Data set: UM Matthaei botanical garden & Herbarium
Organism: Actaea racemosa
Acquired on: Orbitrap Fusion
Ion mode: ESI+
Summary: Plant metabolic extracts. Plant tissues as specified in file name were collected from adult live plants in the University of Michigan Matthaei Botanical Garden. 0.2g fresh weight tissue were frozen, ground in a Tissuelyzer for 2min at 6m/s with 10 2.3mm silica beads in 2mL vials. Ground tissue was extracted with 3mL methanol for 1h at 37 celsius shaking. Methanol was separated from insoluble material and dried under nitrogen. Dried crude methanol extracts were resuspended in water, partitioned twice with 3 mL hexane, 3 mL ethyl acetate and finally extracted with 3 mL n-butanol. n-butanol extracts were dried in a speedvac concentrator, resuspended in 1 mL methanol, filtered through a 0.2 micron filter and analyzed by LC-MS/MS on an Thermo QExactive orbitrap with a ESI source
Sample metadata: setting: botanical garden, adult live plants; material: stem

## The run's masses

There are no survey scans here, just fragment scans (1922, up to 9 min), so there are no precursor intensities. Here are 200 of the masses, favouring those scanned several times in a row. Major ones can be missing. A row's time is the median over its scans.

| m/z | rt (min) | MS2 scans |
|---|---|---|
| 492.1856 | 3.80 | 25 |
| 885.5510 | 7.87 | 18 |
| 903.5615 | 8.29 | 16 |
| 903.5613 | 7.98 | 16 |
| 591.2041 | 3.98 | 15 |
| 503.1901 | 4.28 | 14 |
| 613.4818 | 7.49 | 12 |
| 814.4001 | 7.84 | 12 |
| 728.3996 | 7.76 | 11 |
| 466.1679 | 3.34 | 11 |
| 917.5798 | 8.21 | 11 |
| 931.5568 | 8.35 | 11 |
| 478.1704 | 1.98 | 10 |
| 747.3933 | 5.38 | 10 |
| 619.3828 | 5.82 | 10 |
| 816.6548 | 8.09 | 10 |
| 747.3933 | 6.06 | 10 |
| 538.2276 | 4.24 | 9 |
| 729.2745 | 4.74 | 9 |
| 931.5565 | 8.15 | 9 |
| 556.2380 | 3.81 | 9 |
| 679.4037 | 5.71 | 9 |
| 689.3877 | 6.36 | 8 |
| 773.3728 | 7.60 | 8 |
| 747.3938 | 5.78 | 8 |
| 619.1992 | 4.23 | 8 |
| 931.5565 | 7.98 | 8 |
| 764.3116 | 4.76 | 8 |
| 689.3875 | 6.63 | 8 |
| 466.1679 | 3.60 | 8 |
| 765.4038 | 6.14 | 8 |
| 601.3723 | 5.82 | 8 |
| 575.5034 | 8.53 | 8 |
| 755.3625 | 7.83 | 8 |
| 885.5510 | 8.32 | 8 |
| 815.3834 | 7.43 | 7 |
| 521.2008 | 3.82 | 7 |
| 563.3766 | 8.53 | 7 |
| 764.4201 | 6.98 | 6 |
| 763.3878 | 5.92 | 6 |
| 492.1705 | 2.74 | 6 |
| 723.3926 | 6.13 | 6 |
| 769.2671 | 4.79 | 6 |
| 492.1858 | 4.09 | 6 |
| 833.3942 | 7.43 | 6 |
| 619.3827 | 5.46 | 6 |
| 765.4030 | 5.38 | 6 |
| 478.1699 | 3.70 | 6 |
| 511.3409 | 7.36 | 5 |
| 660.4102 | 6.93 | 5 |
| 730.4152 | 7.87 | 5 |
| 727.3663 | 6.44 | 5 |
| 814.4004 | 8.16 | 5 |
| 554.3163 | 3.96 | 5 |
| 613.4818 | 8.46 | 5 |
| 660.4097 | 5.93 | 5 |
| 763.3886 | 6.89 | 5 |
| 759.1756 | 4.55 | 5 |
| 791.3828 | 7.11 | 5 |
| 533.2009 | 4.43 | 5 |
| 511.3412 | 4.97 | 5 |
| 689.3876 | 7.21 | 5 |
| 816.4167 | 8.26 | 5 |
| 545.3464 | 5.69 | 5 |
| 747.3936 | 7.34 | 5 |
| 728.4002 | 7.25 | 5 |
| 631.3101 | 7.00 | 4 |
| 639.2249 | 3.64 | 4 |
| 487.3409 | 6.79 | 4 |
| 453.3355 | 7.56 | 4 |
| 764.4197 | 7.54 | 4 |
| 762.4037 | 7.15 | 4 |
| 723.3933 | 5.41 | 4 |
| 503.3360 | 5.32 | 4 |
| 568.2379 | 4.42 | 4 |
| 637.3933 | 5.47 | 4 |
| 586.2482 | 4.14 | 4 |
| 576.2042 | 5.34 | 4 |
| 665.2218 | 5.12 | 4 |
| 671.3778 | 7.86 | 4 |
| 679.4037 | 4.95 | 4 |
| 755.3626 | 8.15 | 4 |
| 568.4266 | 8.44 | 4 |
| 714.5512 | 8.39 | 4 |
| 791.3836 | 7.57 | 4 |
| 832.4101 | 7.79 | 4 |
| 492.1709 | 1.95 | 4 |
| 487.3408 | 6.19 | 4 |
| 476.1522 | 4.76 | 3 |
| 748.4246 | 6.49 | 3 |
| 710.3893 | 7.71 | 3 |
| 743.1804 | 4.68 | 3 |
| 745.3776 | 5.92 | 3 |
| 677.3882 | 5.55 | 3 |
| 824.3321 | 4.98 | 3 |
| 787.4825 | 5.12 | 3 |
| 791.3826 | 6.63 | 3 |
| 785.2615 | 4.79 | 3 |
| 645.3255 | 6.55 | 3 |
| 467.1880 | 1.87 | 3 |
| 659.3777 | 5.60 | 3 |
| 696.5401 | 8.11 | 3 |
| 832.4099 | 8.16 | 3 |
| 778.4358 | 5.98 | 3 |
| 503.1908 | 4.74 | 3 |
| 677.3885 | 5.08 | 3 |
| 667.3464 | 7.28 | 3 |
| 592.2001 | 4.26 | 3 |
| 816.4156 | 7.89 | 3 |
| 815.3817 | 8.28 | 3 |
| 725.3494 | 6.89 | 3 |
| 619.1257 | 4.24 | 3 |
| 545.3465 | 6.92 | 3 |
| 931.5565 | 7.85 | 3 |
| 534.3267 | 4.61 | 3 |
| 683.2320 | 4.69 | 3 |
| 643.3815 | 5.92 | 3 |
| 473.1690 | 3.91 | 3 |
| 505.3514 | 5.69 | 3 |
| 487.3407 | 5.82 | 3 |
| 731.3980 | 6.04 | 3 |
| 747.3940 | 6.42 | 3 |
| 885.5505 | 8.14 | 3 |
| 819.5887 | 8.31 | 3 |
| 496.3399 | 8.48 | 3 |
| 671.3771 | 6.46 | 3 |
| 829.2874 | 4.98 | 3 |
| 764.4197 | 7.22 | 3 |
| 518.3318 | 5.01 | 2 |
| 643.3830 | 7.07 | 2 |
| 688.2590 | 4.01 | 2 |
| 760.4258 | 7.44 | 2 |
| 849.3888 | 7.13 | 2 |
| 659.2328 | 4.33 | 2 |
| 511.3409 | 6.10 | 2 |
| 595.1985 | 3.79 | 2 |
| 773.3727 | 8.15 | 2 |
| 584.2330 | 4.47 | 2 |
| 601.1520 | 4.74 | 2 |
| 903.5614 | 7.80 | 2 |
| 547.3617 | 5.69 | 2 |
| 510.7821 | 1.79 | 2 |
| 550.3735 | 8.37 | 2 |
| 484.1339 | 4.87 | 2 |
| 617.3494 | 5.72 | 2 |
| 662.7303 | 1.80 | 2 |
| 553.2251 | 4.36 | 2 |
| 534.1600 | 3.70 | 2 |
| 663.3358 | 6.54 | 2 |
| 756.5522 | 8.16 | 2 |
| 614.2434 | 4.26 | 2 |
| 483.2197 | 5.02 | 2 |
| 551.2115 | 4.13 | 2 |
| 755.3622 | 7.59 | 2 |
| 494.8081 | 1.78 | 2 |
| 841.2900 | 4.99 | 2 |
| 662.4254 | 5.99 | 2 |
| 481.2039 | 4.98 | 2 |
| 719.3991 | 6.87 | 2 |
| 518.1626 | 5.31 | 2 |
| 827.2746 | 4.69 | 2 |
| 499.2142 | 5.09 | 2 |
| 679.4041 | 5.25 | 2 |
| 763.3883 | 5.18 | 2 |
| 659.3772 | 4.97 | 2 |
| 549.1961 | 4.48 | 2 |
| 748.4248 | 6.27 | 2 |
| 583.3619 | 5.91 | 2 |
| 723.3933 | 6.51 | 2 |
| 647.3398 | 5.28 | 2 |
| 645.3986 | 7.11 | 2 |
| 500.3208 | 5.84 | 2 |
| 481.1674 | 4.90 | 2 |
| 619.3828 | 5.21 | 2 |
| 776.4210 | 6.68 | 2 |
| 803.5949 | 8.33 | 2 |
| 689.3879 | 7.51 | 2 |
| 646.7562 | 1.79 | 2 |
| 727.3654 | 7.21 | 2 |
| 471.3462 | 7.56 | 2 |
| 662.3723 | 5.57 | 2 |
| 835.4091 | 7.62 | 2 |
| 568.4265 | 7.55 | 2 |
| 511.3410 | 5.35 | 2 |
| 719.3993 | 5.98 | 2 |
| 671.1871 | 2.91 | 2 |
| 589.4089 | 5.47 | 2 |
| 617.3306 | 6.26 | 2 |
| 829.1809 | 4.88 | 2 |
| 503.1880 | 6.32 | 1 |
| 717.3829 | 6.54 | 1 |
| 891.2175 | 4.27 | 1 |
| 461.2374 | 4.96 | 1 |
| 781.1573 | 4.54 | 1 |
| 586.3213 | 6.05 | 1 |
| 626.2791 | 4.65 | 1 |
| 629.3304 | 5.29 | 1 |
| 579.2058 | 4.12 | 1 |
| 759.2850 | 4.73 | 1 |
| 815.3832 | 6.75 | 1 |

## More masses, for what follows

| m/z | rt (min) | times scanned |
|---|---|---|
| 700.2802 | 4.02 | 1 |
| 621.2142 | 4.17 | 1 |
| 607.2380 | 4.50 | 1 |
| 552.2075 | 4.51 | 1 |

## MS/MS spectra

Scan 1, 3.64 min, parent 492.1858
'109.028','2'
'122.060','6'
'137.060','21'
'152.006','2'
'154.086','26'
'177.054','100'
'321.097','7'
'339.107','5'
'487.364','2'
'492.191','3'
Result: Ion C24H30NO10+, likely [M+H]+ of C24H29NO10; structure open.
Peak assignments:
m/z 122.060 C7H8NO+
m/z 137.060 C8H9O2+
m/z 154.086 C8H12NO2+
m/z 177.054 C10H9O3+
m/z 321.097 C16H17O7+ (C8H13NO3 lost)
m/z 339.107 C16H19O8+ (C8H11NO2 lost)
m/z 492.191 precursor

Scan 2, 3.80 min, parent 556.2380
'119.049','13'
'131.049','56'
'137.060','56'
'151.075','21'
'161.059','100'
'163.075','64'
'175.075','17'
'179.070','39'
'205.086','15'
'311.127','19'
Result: [M+NH4]+ of C26H34O12; a weak lead is COc1cc(C(OC2OC(CO)C(O)C(O)C2O)C(CO)Oc2ccc(C=CCO)cc2OC)ccc1O or something close to it.
Peak assignments:
m/z 119.049 C8H7O+
m/z 131.049 C9H7O+
m/z 137.060 C8H9O2+
m/z 151.075 C9H11O2+
m/z 161.059 C10H9O2+
m/z 163.075 C10H11O2+
m/z 175.075 C11H11O2+
m/z 179.070 C10H11O3+
m/z 205.086 C12H13O3+

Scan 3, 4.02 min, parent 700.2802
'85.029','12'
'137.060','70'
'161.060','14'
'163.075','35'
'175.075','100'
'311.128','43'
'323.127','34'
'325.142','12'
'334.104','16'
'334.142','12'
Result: [M+NH4]+ of C32H42O16; a weak lead is COc1cc(C2Oc3c(OC)cc(C=CCOC4OC(CO)C(O)C(O)C4O)cc3C2CO)ccc1OC1OC(CO)C(O)C(O)C1O or something close to it. Likely class: 2-arylbenzofuran flavonoids.
Peak assignments:
m/z 85.029 C4H5O2+
m/z 137.060 C8H9O2+
m/z 161.060 C10H9O2+
m/z 163.075 C10H11O2+
m/z 175.075 C11H11O2+
m/z 311.128 C19H19O4+
m/z 323.127 C20H19O4+
m/z 325.142 C20H21O4+
m/z 334.104 C17H18O7+•
m/z 334.142 C18H22O6+•

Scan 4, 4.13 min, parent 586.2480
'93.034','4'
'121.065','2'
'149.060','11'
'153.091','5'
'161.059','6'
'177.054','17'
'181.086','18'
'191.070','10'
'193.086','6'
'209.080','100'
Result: [M+NH4]+ of C27H36O13; a weak lead is Citrusin B, COc1cc(C(O)C(CO)Oc2c(OC)cc(C=CCO)cc2OC)ccc1OC1OC(CO)C(O)C(O)C1O or something close to it.
Peak assignments:
m/z 149.060 C9H9O2+
m/z 153.091 C9H13O2+
m/z 161.059 C10H9O2+
m/z 177.054 C10H9O3+
m/z 181.086 C10H13O3+
m/z 191.070 C11H11O3+
m/z 193.086 C11H13O3+
m/z 209.080 C11H13O4+
Structure candidates for C27H36O13 [M+NH4]+, most likely first:
Citrusin B, COc1cc(C(O)C(CO)Oc2c(OC)cc(C=CCO)cc2OC)ccc1OC1OC(CO)C(O)C(O)C1O: 0.30
Guaiacylglycerol beta-sinapyl ether 7-O-glucoside, COc1cc(C(OC2OC(CO)C(O)C(O)C2O)C(CO)Oc2c(OC)cc(C=CCO)cc2OC)ccc1O: 0.11
COc1cc(C(O)C(CO)Oc2c(OC)cc(C=CCOC3OC(CO)C(O)C(O)C3O)cc2OC)ccc1O: 0.03
other: 0.56

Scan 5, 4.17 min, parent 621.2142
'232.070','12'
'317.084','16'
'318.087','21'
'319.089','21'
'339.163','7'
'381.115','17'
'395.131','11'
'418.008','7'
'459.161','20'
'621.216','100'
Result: [M+Na]+ of C28H38O14; a weak lead is COc1cc(C(O)C(COC2OC(CO)C(O)C(O)C2O)Oc2c(OC)cc(C=CCO)cc2OC)cc(OC)c1O or something close to it. Likely class: Lignan glycosides.
Peak assignments:
m/z 232.070 C11H13NaO4+•
m/z 317.084 C11H18NaO9+
m/z 319.089 C9H19O12+
m/z 381.115 C16H22NaO9+
m/z 395.131 C17H24NaO9+
m/z 459.161 C22H28NaO9+ (C6H10O5 lost)
m/z 621.216 precursor
Structure candidates for C28H38O14 [M+Na]+, most likely first:
COc1cc(C(O)C(COC2OC(CO)C(O)C(O)C2O)Oc2c(OC)cc(C=CCO)cc2OC)cc(OC)c1O: 0.14
COc1cc(C=CCO)cc(OC)c1OC(CO)C(O)c1cc(OC)c(OC2OC(CO)C(O)C(O)C2O)c(OC)c1: 0.03
other: 0.83

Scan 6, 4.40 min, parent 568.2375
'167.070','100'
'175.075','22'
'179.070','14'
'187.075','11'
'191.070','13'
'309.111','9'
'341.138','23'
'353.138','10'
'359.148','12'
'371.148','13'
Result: [M+NH4]+ of C27H34O12; a weak lead is Scorzonoside, COc1cc(C2Oc3c(OC)cc(C=CCO)cc3C2CO)cc(OC)c1OC1OC(CO)C(O)C(O)C1O or something close to it. Likely class: 2-arylbenzofuran flavonoids.
Peak assignments:
m/z 167.070 C9H11O3+
m/z 175.075 C11H11O2+
m/z 179.070 C10H11O3+
m/z 187.075 C12H11O2+
m/z 191.070 C11H11O3+
m/z 309.111 C19H17O4+
m/z 341.138 C20H21O5+
m/z 359.148 C20H23O6+
m/z 371.148 C21H23O6+ (C6H15NO6 lost)
Structure candidates for C27H34O12 [M+NH4]+, most likely first:
Scorzonoside, COc1cc(C2Oc3c(OC)cc(C=CCO)cc3C2CO)cc(OC)c1OC1OC(CO)C(O)C(O)C1O: 0.13
COc1cc(C2Oc3c(OC)cc(C=CCO)cc3C2COC2OC(CO)C(O)C(O)C2O)cc(OC)c1O: 0.04
other: 0.83

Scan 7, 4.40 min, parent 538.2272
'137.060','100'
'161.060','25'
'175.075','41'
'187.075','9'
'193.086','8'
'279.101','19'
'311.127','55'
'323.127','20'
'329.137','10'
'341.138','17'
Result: [M+NH4]+, C26H32O11, COc1cc(C2Oc3c(OC)cc(C=CCO)cc3C2CO)ccc1OC1OC(CO)C(O)C(O)C1O, Dehydrodiconiferyl alcohol 4-O-beta-D-glucopyranoside [level 2] A positional isomer or stereoisomer could give the same spectrum.
Peak assignments:
m/z 137.060 C8H9O2+
m/z 161.060 C10H9O2+
m/z 175.075 C11H11O2+
m/z 187.075 C12H11O2+
m/z 193.086 C11H13O3+
m/z 279.101 C18H15O3+
m/z 311.127 C19H19O4+
m/z 329.137 C19H21O5+
m/z 341.138 C20H21O5+ (C6H15NO6 lost)

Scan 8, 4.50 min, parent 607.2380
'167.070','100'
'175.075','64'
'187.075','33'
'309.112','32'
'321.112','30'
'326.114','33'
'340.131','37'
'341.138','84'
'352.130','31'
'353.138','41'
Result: [M+H]+ of C30H38O13; a weak lead is Woorenoside II, COc1cc(C2Oc3c(OC)cc(C=CCOC4OC(CO)C(O)C(O)C4O)cc3C2COC(C)=O)cc(OC)c1OC or something close to it. Likely class: 2-arylbenzofuran flavonoids.
Peak assignments:
m/z 167.070 C9H11O3+
m/z 175.075 C11H11O2+
m/z 187.075 C12H11O2+
m/z 309.112 C19H17O4+
m/z 321.112 C20H17O4+
m/z 326.114 C19H18O5+•
m/z 340.131 C20H20O5+•
m/z 341.138 C20H21O5+
m/z 352.130 C21H20O5+•
m/z 353.138 C21H21O5+

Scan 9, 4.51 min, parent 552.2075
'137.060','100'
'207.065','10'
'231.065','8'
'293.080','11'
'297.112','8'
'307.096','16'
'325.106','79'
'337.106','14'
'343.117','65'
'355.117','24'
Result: [M+NH4]+ of C26H30O12; a weak lead is Aegineoside, COc1cc(C2Oc3c(OC)cc(C=CC(=O)O)cc3C2CO)ccc1OC1OC(CO)C(O)C(O)C1O or something close to it. Likely class: 2-arylbenzofuran flavonoids.
Peak assignments:
m/z 137.060 C8H9O2+
m/z 207.065 C11H11O4+
m/z 231.065 C13H11O4+
m/z 293.080 C18H13O4+
m/z 297.112 C18H17O4+
m/z 325.106 C19H17O5+
m/z 343.117 C19H19O6+
m/z 355.117 C20H19O6+ (C6H15NO6 lost)

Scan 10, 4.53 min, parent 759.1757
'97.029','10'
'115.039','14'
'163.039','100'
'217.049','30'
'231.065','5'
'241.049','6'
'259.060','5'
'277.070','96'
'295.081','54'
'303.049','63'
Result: [M+H]+ of C35H34O19; a weak lead is O=C(C=Cc1ccc(O)c(O)c1)OC1C(OCC2OC(Oc3c(-c4ccc(O)c(O)c4)oc4cc(O)cc(O)c4c3=O)C(O)C(O)C2O)OCC(O)C1O or something close to it. Likely class: Flavonoids.
Peak assignments:
m/z 97.029 C5H5O2+
m/z 115.039 C5H7O3+
m/z 163.039 C9H7O3+
m/z 217.049 C12H9O4+
m/z 231.065 C13H11O4+
m/z 241.049 C14H9O4+
m/z 259.060 C14H11O5+
m/z 277.070 C14H13O6+
m/z 295.081 C14H15O7+
m/z 303.049 C15H11O7+

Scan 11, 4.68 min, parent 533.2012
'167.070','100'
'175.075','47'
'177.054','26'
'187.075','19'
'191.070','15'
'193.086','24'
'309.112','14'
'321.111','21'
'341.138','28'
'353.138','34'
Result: This mass peaks at the same time as that of scan 6, and the two masses fit one molecule, C27H34O12, as [M+NH4]+ there and [M+H-H2O]+ here. Going by this scan only: [M+H-H2O]+ of C27H34O12; a weak lead is COc1cc(C2Oc3c(OC)cc(C=CCO)cc3C2COC2OC(CO)C(O)C(O)C2O)cc(OC)c1O or something close to it. Likely class: 2-arylbenzofuran flavonoids.
Peak assignments:
m/z 167.070 C9H11O3+
m/z 175.075 C11H11O2+
m/z 177.054 C10H9O3+
m/z 187.075 C12H11O2+
m/z 191.070 C11H11O3+
m/z 193.086 C11H13O3+
m/z 309.112 C19H17O4+
m/z 321.111 C20H17O4+
m/z 341.138 C20H21O5+ (C7H12O6 lost)
m/z 353.138 C21H21O5+ (C6H12O6 lost)

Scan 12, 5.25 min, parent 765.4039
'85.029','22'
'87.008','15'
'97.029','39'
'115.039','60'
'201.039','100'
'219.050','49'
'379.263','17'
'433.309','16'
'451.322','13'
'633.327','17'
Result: [M+H]+ of C40H60O14; a weak lead is CC(=O)OC(C1CC(C)C2C(O)(O1)C(O)C1(C)C3=CCC4C(C)(C)C(OC5OCC(O)C(O)C5OC(=O)CC(=O)O)CCC45CC35CCC21C)C(C)(C)O or something close to it. Likely class: Steroids and steroid derivatives.
Peak assignments:
m/z 85.029 C4H5O2+
m/z 87.008 C3H3O3+
m/z 97.029 C5H5O2+
m/z 115.039 C5H7O3+
m/z 201.039 C8H9O6+
m/z 219.050 C8H11O7+
m/z 379.263 C26H35O2+
m/z 433.309 C30H41O2+
m/z 451.322 C30H43O3+
m/z 633.327 C34H49O11+ (C6H12O3 lost)
Structure candidates for C40H60O14 [M+H]+, most likely first:
CC(=O)OC(C1CC(C)C2C(O)(O1)C(O)C1(C)C3=CCC4C(C)(C)C(OC5OCC(O)C(O)C5OC(=O)CC(=O)O)CCC45CC35CCC21C)C(C)(C)O: 0.12
other: 0.88

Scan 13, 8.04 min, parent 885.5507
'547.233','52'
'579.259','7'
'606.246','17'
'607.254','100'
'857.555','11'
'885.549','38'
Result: [M+H]+ of C55H72N4O6; a weak lead is Pheophytin-b, C=Cc1c(C)c2cc3nc(c4c5[nH]c(cc6nc(cc1[nH]2)C(C=O)=C6CC)c(C)c5C(=O)C4C(=O)OC)C(CCC(=O)OCC=C(C)CCCC(C)CCCC(C)CCCC(C)C)C3C or something close to it. Likely class: Tetrapyrroles and derivatives.
Peak assignments:
m/z 547.233 C33H31N4O4+
m/z 579.259 C34H35N4O5+
m/z 606.246 C35H34N4O6+•
m/z 607.254 C35H35N4O6+
m/z 857.555 C54H73N4O5+ (CO lost)
m/z 885.549 precursor

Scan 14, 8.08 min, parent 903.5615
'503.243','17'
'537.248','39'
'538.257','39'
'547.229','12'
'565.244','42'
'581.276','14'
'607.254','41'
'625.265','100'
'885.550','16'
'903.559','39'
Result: [M+H]+ of C55H74N4O7; a weak lead is C=Cc1c(C)c2cc3nc(c4c5nc(cc6[nH]c(cc1[nH]2)c(C)c6CC)C(C)=C5C(=O)OC4(O)C(=O)OC)C(CCC(=O)OCC=C(C)CCCC(C)CCCC(C)CCCC(C)C)C3C or something close to it. Likely class: Tetrapyrroles and derivatives.
Peak assignments:
m/z 537.248 C32H33N4O4+
m/z 547.229 C30H33N3O7+•
m/z 565.244 C33H33N4O5+
m/z 581.276 C34H37N4O5+
m/z 607.254 C35H35N4O6+
m/z 625.265 C35H37N4O7+
m/z 885.550 C55H73N4O6+ (H2O lost)
m/z 903.559 precursor

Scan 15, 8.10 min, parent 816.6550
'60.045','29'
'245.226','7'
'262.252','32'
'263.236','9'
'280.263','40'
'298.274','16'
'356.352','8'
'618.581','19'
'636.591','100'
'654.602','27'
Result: A weak lead: HexCer 40:1;O4, C46H89NO10, [M+H]+.
Peak assignments:
m/z 60.045 C2H6NO+
m/z 245.226 C18H29+
m/z 262.252 C18H32N+
m/z 263.236 C18H31O+
m/z 280.263 C18H34NO+
m/z 298.274 C18H36NO2+
m/z 356.352 C22H46NO2+
m/z 618.581 C40H76NO3+ (C6H14O7 lost)
m/z 636.591 C40H78NO4+ (C6H12O6 lost)
m/z 654.602 C40H80NO5+ (C6H10O5 lost)

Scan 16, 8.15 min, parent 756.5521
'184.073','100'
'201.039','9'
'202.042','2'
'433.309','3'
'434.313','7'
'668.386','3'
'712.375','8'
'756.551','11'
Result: [M+H]+ of PC 34:3, C42H78NO8P (rule-based lipid annotation).
Peak assignments:
m/z 184.073 C5H15NO4P+
m/z 756.551 precursor

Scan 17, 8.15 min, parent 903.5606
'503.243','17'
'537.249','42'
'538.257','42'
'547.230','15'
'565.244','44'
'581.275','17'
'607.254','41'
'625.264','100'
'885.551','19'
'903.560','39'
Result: [M+H]+ of C55H74N4O7; a weak lead is C=Cc1c(C)c2cc3nc(c4c5nc(cc6[nH]c(cc1[nH]2)c(C)c6CC)C(C)=C5C(=O)OC4(O)C(=O)OC)C(CCC(=O)OCC=C(C)CCCC(C)CCCC(C)CCCC(C)C)C3C or something close to it. Likely class: Tetrapyrroles and derivatives.
Peak assignments:
m/z 537.249 C32H33N4O4+
m/z 547.230 C30H33N3O7+•
m/z 565.244 C33H33N4O5+
m/z 581.275 C34H37N4O5+
m/z 607.254 C35H35N4O6+
m/z 625.264 C35H37N4O7+
m/z 885.551 C55H73N4O6+ (H2O lost)
m/z 903.560 precursor

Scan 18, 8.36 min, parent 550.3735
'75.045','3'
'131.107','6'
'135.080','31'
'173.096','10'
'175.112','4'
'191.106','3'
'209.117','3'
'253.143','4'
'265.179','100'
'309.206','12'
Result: [M+NH4]+ of C31H48O7; best candidate, uncertain: CCCCOCCOCC(O)COc1ccc(C(C)(C)c2ccc(OCC(O)COCCCC)cc2)cc1.
Peak assignments:
m/z 131.107 C7H15O2+
m/z 135.080 C9H11O+
m/z 173.096 C12H13O+
m/z 253.143 C14H21O4+
m/z 265.179 C16H25O3+
m/z 309.206 C18H29O4+
Structure candidates for C31H48O7 [M+NH4]+, most likely first:
CCCCOCCOCC(O)COc1ccc(C(C)(C)c2ccc(OCC(O)COCCCC)cc2)cc1: 0.65
CC(C)COCCOCC(O)COc1ccc(C(C)(C)c2ccc(OCC(O)COCC(C)C)cc2)cc1 (in silico): 0.03
other: 0.32

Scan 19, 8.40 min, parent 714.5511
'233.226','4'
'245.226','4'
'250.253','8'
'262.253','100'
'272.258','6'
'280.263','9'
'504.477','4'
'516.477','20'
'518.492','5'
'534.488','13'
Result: A weak lead: HexCer 34:2;O3, C40H75NO9, [M+H]+.
Peak assignments:
m/z 233.226 C17H29+
m/z 245.226 C18H29+
m/z 250.253 C17H32N+
m/z 262.253 C18H32N+
m/z 272.258 C16H34NO2+
m/z 280.263 C18H34NO+
m/z 516.477 C34H62NO2+ (C6H14O7 lost)
m/z 518.492 C34H64NO2+ (C6H12O7 lost)
m/z 534.488 C34H64NO3+ (C6H12O6 lost)

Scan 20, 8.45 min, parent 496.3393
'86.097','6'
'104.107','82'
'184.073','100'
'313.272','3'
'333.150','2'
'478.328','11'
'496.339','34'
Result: Lipid: LPC 16:0 (C24H50NO7P, [M+H]+).
Peak assignments:
m/z 86.097 C5H12N+
m/z 104.107 C5H14NO+
m/z 184.073 C5H15NO4P+
m/z 478.328 C24H49NO6P+ (H2O lost)
m/z 496.339 precursor

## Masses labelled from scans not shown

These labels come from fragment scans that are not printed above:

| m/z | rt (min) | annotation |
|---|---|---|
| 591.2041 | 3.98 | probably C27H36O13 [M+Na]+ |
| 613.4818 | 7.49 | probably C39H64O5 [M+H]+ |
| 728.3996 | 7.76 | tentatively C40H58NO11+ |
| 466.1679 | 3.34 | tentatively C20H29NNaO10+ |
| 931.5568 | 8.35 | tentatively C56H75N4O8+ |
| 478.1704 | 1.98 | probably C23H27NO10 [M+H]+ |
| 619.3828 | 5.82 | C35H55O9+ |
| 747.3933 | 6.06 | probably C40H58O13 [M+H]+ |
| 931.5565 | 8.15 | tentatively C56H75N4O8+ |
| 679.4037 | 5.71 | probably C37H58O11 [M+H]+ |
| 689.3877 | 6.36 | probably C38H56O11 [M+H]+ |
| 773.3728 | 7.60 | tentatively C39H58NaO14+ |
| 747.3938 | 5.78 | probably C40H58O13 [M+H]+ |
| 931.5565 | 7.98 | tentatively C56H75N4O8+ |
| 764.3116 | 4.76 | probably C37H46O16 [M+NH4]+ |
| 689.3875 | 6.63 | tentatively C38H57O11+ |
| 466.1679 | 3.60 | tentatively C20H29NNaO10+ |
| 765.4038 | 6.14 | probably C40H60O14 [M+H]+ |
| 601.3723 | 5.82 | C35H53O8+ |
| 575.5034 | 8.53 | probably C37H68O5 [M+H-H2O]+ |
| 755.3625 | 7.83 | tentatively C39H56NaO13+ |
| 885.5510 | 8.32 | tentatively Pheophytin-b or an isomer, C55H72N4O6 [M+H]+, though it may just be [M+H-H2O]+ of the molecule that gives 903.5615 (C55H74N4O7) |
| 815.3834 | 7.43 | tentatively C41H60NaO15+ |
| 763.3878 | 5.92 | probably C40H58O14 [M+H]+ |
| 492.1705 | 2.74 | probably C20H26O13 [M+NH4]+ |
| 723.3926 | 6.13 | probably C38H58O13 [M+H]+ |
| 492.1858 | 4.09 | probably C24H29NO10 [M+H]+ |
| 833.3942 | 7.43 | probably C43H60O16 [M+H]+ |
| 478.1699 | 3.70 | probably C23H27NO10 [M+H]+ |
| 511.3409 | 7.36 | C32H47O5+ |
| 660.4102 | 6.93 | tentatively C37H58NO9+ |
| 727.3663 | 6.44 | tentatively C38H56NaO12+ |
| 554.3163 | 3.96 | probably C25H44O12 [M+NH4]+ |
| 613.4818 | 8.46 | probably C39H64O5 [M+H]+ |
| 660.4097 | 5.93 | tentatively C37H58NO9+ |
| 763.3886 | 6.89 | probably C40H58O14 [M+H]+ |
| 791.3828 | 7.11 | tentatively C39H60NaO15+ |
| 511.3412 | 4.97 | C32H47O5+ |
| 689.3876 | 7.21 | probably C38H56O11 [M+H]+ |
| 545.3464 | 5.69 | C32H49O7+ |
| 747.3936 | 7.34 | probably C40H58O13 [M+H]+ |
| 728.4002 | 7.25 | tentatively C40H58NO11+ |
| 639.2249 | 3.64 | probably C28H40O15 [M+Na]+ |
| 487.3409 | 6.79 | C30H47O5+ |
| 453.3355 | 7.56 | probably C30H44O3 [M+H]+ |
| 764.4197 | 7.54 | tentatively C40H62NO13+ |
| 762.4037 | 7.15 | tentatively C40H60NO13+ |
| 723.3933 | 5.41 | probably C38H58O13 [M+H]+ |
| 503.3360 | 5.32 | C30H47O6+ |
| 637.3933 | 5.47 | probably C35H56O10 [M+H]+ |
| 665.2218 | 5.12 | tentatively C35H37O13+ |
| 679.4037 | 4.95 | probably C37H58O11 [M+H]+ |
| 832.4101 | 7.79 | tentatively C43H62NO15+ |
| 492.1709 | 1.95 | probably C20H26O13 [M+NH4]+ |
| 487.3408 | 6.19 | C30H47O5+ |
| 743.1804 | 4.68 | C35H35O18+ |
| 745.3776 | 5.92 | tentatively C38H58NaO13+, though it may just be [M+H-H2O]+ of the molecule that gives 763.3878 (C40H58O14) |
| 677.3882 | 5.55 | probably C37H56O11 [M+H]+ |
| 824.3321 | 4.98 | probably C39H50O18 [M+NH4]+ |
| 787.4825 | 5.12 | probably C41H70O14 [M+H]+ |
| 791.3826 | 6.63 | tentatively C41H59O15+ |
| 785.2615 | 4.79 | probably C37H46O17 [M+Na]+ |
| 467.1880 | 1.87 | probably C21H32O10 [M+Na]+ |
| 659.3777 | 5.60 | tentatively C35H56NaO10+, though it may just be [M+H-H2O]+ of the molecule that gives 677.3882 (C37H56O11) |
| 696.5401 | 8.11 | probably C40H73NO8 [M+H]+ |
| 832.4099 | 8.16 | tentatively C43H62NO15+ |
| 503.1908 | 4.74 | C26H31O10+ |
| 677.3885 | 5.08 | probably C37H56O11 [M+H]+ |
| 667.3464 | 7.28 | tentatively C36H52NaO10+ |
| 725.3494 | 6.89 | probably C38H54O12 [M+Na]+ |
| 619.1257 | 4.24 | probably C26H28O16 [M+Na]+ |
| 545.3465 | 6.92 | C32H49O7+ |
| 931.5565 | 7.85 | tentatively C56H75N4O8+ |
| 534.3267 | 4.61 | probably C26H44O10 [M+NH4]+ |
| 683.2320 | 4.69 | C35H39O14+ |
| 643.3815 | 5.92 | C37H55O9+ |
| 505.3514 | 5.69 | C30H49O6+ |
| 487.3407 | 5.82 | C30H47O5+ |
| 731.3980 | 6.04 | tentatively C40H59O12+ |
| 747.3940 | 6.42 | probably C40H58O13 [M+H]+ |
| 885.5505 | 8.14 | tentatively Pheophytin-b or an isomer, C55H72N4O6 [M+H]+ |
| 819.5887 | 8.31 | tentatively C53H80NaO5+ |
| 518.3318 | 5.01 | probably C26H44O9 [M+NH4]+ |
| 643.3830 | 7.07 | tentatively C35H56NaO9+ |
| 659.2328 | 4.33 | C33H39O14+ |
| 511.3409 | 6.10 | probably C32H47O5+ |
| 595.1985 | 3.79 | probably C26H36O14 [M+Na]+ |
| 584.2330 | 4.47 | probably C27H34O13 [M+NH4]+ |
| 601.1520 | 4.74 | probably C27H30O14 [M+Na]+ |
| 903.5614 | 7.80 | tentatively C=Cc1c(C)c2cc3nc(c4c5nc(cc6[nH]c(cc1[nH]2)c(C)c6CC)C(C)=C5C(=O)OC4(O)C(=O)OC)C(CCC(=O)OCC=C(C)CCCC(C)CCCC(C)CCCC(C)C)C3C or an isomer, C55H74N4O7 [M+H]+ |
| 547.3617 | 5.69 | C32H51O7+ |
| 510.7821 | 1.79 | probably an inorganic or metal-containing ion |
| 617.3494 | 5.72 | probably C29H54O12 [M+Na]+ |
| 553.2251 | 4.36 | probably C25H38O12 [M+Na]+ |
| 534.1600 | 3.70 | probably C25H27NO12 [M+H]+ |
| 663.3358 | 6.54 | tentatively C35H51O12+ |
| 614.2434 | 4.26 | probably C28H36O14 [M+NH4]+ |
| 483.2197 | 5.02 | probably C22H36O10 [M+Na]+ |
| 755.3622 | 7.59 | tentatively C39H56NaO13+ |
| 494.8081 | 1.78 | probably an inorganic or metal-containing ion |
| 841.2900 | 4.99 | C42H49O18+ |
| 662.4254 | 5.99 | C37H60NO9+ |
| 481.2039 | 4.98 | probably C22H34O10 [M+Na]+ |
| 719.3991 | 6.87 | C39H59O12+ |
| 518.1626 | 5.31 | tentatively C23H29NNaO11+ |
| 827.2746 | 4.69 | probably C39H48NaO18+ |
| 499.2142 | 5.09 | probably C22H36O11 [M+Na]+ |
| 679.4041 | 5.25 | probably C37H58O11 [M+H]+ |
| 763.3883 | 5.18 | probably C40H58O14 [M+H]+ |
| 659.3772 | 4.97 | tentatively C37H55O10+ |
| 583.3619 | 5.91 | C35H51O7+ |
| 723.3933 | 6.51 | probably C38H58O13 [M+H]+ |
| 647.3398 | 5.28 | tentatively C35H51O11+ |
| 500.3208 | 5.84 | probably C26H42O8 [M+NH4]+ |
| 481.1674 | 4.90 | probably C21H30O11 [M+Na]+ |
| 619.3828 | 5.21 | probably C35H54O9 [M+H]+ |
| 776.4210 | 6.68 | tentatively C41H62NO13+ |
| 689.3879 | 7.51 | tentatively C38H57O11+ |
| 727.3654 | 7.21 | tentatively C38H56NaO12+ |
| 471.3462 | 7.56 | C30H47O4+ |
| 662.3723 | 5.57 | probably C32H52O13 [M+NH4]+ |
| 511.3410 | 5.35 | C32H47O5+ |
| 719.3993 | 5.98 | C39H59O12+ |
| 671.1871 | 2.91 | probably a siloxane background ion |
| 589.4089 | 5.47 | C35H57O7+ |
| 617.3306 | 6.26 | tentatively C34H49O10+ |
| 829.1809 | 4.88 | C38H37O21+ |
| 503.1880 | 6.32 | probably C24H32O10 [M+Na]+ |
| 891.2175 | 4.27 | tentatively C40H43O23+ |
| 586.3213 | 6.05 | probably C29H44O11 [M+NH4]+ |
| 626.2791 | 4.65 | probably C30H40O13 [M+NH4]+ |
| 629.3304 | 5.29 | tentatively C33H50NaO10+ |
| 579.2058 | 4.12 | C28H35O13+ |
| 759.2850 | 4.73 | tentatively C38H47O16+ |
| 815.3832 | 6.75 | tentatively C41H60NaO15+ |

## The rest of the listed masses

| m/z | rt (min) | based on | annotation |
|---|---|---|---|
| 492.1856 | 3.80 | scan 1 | probably C24H29NO10 [M+H]+ |
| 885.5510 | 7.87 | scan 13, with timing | tentatively Pheophytin-b or an isomer, C55H72N4O6 [M+H]+, though it may just be [M+H-H2O]+ of the molecule that gives 903.5614 (C55H74N4O7) |
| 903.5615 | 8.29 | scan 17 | tentatively C=Cc1c(C)c2cc3nc(c4c5nc(cc6[nH]c(cc1[nH]2)c(C)c6CC)C(C)=C5C(=O)OC4(O)C(=O)OC)C(CCC(=O)OCC=C(C)CCCC(C)CCCC(C)CCCC(C)C)C3C or an isomer, C55H74N4O7 [M+H]+ |
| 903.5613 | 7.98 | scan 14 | tentatively C=Cc1c(C)c2cc3nc(c4c5nc(cc6[nH]c(cc1[nH]2)c(C)c6CC)C(C)=C5C(=O)OC4(O)C(=O)OC)C(CCC(=O)OCC=C(C)CCCC(C)CCCC(C)CCCC(C)C)C3C or an isomer, C55H74N4O7 [M+H]+ |
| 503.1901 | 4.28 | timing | probably [M+H-H2O]+ of the molecule that gives 538.2276 (C26H32O11) |
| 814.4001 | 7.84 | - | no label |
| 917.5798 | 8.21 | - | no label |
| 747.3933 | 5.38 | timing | probably [M+H-H2O]+ of the molecule that gives 765.4030 (C40H60O14) |
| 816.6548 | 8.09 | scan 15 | tentatively HexCer 40:1;O4, C46H89NO10 [M+H]+ |
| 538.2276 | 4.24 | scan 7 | putatively Dehydrodiconiferyl alcohol 4-O-beta-D-glucopyranoside or an isomer, C26H32O11 [M+NH4]+ |
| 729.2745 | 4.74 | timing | probably [M+H-H2O]+ of the molecule that gives 764.3116 (C37H46O16) |
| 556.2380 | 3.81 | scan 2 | tentatively COc1cc(C(OC2OC(CO)C(O)C(O)C2O)C(CO)Oc2ccc(C=CCO)cc2OC)ccc1O or an isomer, C26H34O12 [M+NH4]+ |
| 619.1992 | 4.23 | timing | probably [M+Na]+ of the molecule that gives 614.2434 (C28H36O14) |
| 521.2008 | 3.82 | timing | probably [M+H-H2O]+ of the molecule that gives 556.2380 (C26H34O12) |
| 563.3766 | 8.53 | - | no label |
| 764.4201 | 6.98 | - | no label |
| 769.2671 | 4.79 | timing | probably [M+Na]+ of the molecule that gives 764.3116 (C37H46O16) |
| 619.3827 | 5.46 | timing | probably [M+H-H2O]+ of the molecule that gives 637.3933 (C35H56O10) |
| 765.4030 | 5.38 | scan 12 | tentatively CC(=O)OC(C1CC(C)C2C(O)(O1)C(O)C1(C)C3=CCC4C(C)(C)C(OC5OCC(O)C(O)C5OC(=O)CC(=O)O)CCC45CC35CCC21C)C(C)(C)O or an isomer, C40H60O14 [M+H]+ |
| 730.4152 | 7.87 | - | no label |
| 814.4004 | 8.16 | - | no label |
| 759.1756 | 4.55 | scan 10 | tentatively O=C(C=Cc1ccc(O)c(O)c1)OC1C(OCC2OC(Oc3c(-c4ccc(O)c(O)c4)oc4cc(O)cc(O)c4c3=O)C(O)C(O)C2O)OCC(O)C1O or an isomer, C35H34O19 [M+H]+ |
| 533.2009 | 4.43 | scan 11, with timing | tentatively COc1cc(C2Oc3c(OC)cc(C=CCO)cc3C2COC2OC(CO)C(O)C(O)C2O)cc(OC)c1O or an isomer, C27H34O12 [M+H-H2O]+, though it may just be [M+H-H2O]+ of the molecule that gives 568.2379 (tentatively Scorzonoside or an isomer) |
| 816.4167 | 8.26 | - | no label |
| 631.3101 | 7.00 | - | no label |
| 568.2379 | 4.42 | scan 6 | tentatively Scorzonoside or an isomer, C27H34O12 [M+NH4]+ |
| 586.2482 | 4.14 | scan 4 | tentatively Citrusin B or an isomer, C27H36O13 [M+NH4]+ |
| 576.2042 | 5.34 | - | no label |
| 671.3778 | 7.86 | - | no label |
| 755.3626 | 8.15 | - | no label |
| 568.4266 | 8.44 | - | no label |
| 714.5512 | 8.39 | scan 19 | tentatively HexCer 34:2;O3, C40H75NO9 [M+H]+ |
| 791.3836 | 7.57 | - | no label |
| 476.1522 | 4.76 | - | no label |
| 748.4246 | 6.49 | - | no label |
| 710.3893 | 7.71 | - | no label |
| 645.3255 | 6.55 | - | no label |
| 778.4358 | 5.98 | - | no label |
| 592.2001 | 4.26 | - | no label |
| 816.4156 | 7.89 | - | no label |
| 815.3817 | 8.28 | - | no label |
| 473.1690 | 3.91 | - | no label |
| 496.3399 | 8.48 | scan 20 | LPC 16:0, C24H50NO7P [M+H]+ |
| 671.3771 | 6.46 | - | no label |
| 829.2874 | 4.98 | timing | probably [M+Na]+ of the molecule that gives 824.3321 (C39H50O18) |
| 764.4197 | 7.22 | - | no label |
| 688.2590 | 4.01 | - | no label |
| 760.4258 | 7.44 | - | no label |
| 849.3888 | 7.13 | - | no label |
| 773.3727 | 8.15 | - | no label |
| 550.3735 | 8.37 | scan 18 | tentatively CCCCOCCOCC(O)COc1ccc(C(C)(C)c2ccc(OCC(O)COCCCC)cc2)cc1, C31H48O7 [M+NH4]+, usually a lab contaminant |
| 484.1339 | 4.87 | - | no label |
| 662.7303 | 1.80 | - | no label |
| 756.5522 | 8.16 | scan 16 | PC 34:3, C42H78NO8P [M+H]+ |
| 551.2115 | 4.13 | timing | probably [M+H-H2O]+ of the molecule that gives 586.2482 (tentatively Citrusin B or an isomer) |
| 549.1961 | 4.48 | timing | probably [M+H-H2O]+ of the molecule that gives 584.2330 (C27H34O13) |
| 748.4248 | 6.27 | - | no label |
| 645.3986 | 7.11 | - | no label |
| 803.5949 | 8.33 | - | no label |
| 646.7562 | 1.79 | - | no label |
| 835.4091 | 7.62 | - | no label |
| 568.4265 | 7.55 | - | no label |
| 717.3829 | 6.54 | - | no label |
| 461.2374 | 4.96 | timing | probably [M+H]+ of the molecule that gives 483.2197 (C22H36O10) |
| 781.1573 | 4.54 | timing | probably [M+Na]+ of the molecule that gives 759.1756 (C35H34O19) |
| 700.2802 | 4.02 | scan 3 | tentatively COc1cc(C2Oc3c(OC)cc(C=CCOC4OC(CO)C(O)C(O)C4O)cc3C2CO)ccc1OC1OC(CO)C(O)C(O)C1O or an isomer, C32H42O16 [M+NH4]+ |
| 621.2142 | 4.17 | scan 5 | tentatively COc1cc(C(O)C(COC2OC(CO)C(O)C(O)C2O)Oc2c(OC)cc(C=CCO)cc2OC)cc(OC)c1O or an isomer, C28H38O14 [M+Na]+ |
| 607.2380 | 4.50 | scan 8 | tentatively Woorenoside II or an isomer, C30H38O13 [M+H]+ |
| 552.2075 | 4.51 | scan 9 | tentatively Aegineoside or an isomer, C26H30O12 [M+NH4]+ |

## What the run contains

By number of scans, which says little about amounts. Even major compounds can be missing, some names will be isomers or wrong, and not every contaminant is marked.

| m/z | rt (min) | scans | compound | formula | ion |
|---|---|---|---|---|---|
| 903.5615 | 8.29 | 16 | tentatively C=Cc1c(C)c2cc3nc(c4c5nc(cc6[nH]c(cc1[nH]2)c(C)c6CC)C(C)=C5C(=O)OC4(O)C(=O)OC)C(CCC(=O)OCC=C(C)CCCC(C)CCCC(C)CCCC(C)C)C3C or an isomer | C55H74N4O7 | [M+H]+ |
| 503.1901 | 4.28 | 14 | putatively Dehydrodiconiferyl alcohol 4-O-beta-D-glucopyranoside or an isomer | C26H32O11 | probably [M+H-H2O]+ |
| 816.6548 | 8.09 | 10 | tentatively HexCer 40:1;O4 | C46H89NO10 | [M+H]+ |
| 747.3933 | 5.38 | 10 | tentatively CC(=O)OC(C1CC(C)C2C(O)(O1)C(O)C1(C)C3=CCC4C(C)(C)C(OC5OCC(O)C(O)C5OC(=O)CC(=O)O)CCC45CC35CCC21C)C(C)(C)O or an isomer | C40H60O14 | probably [M+H-H2O]+ |
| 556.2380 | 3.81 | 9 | tentatively COc1cc(C(OC2OC(CO)C(O)C(O)C2O)C(CO)Oc2ccc(C=CCO)cc2OC)ccc1O or an isomer | C26H34O12 | [M+NH4]+ |
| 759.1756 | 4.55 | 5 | tentatively O=C(C=Cc1ccc(O)c(O)c1)OC1C(OCC2OC(Oc3c(-c4ccc(O)c(O)c4)oc4cc(O)cc(O)c4c3=O)C(O)C(O)C2O)OCC(O)C1O or an isomer | C35H34O19 | [M+H]+ |
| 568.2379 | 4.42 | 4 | tentatively Scorzonoside or an isomer | C27H34O12 | [M+NH4]+ |
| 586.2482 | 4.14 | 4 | tentatively Citrusin B or an isomer | C27H36O13 | [M+NH4]+ |
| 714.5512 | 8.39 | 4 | tentatively HexCer 34:2;O3 | C40H75NO9 | [M+H]+ |
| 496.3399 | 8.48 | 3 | LPC 16:0 | C24H50NO7P | [M+H]+ |
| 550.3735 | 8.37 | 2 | tentatively CCCCOCCOCC(O)COc1ccc(C(C)(C)c2ccc(OCC(O)COCCCC)cc2)cc1, usually a lab contaminant | C31H48O7 | [M+NH4]+ |
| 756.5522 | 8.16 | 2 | PC 34:3 | C42H78NO8P | [M+H]+ |
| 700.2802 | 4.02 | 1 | tentatively COc1cc(C2Oc3c(OC)cc(C=CCOC4OC(CO)C(O)C(O)C4O)cc3C2CO)ccc1OC1OC(CO)C(O)C(O)C1O or an isomer | C32H42O16 | [M+NH4]+ |
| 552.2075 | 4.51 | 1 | tentatively Aegineoside or an isomer | C26H30O12 | [M+NH4]+ |
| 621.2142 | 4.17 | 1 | tentatively COc1cc(C(O)C(COC2OC(CO)C(O)C(O)C2O)Oc2c(OC)cc(C=CCO)cc2OC)cc(OC)c1O or an isomer | C28H38O14 | [M+Na]+ |
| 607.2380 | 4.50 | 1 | tentatively Woorenoside II or an isomer | C30H38O13 | [M+H]+ |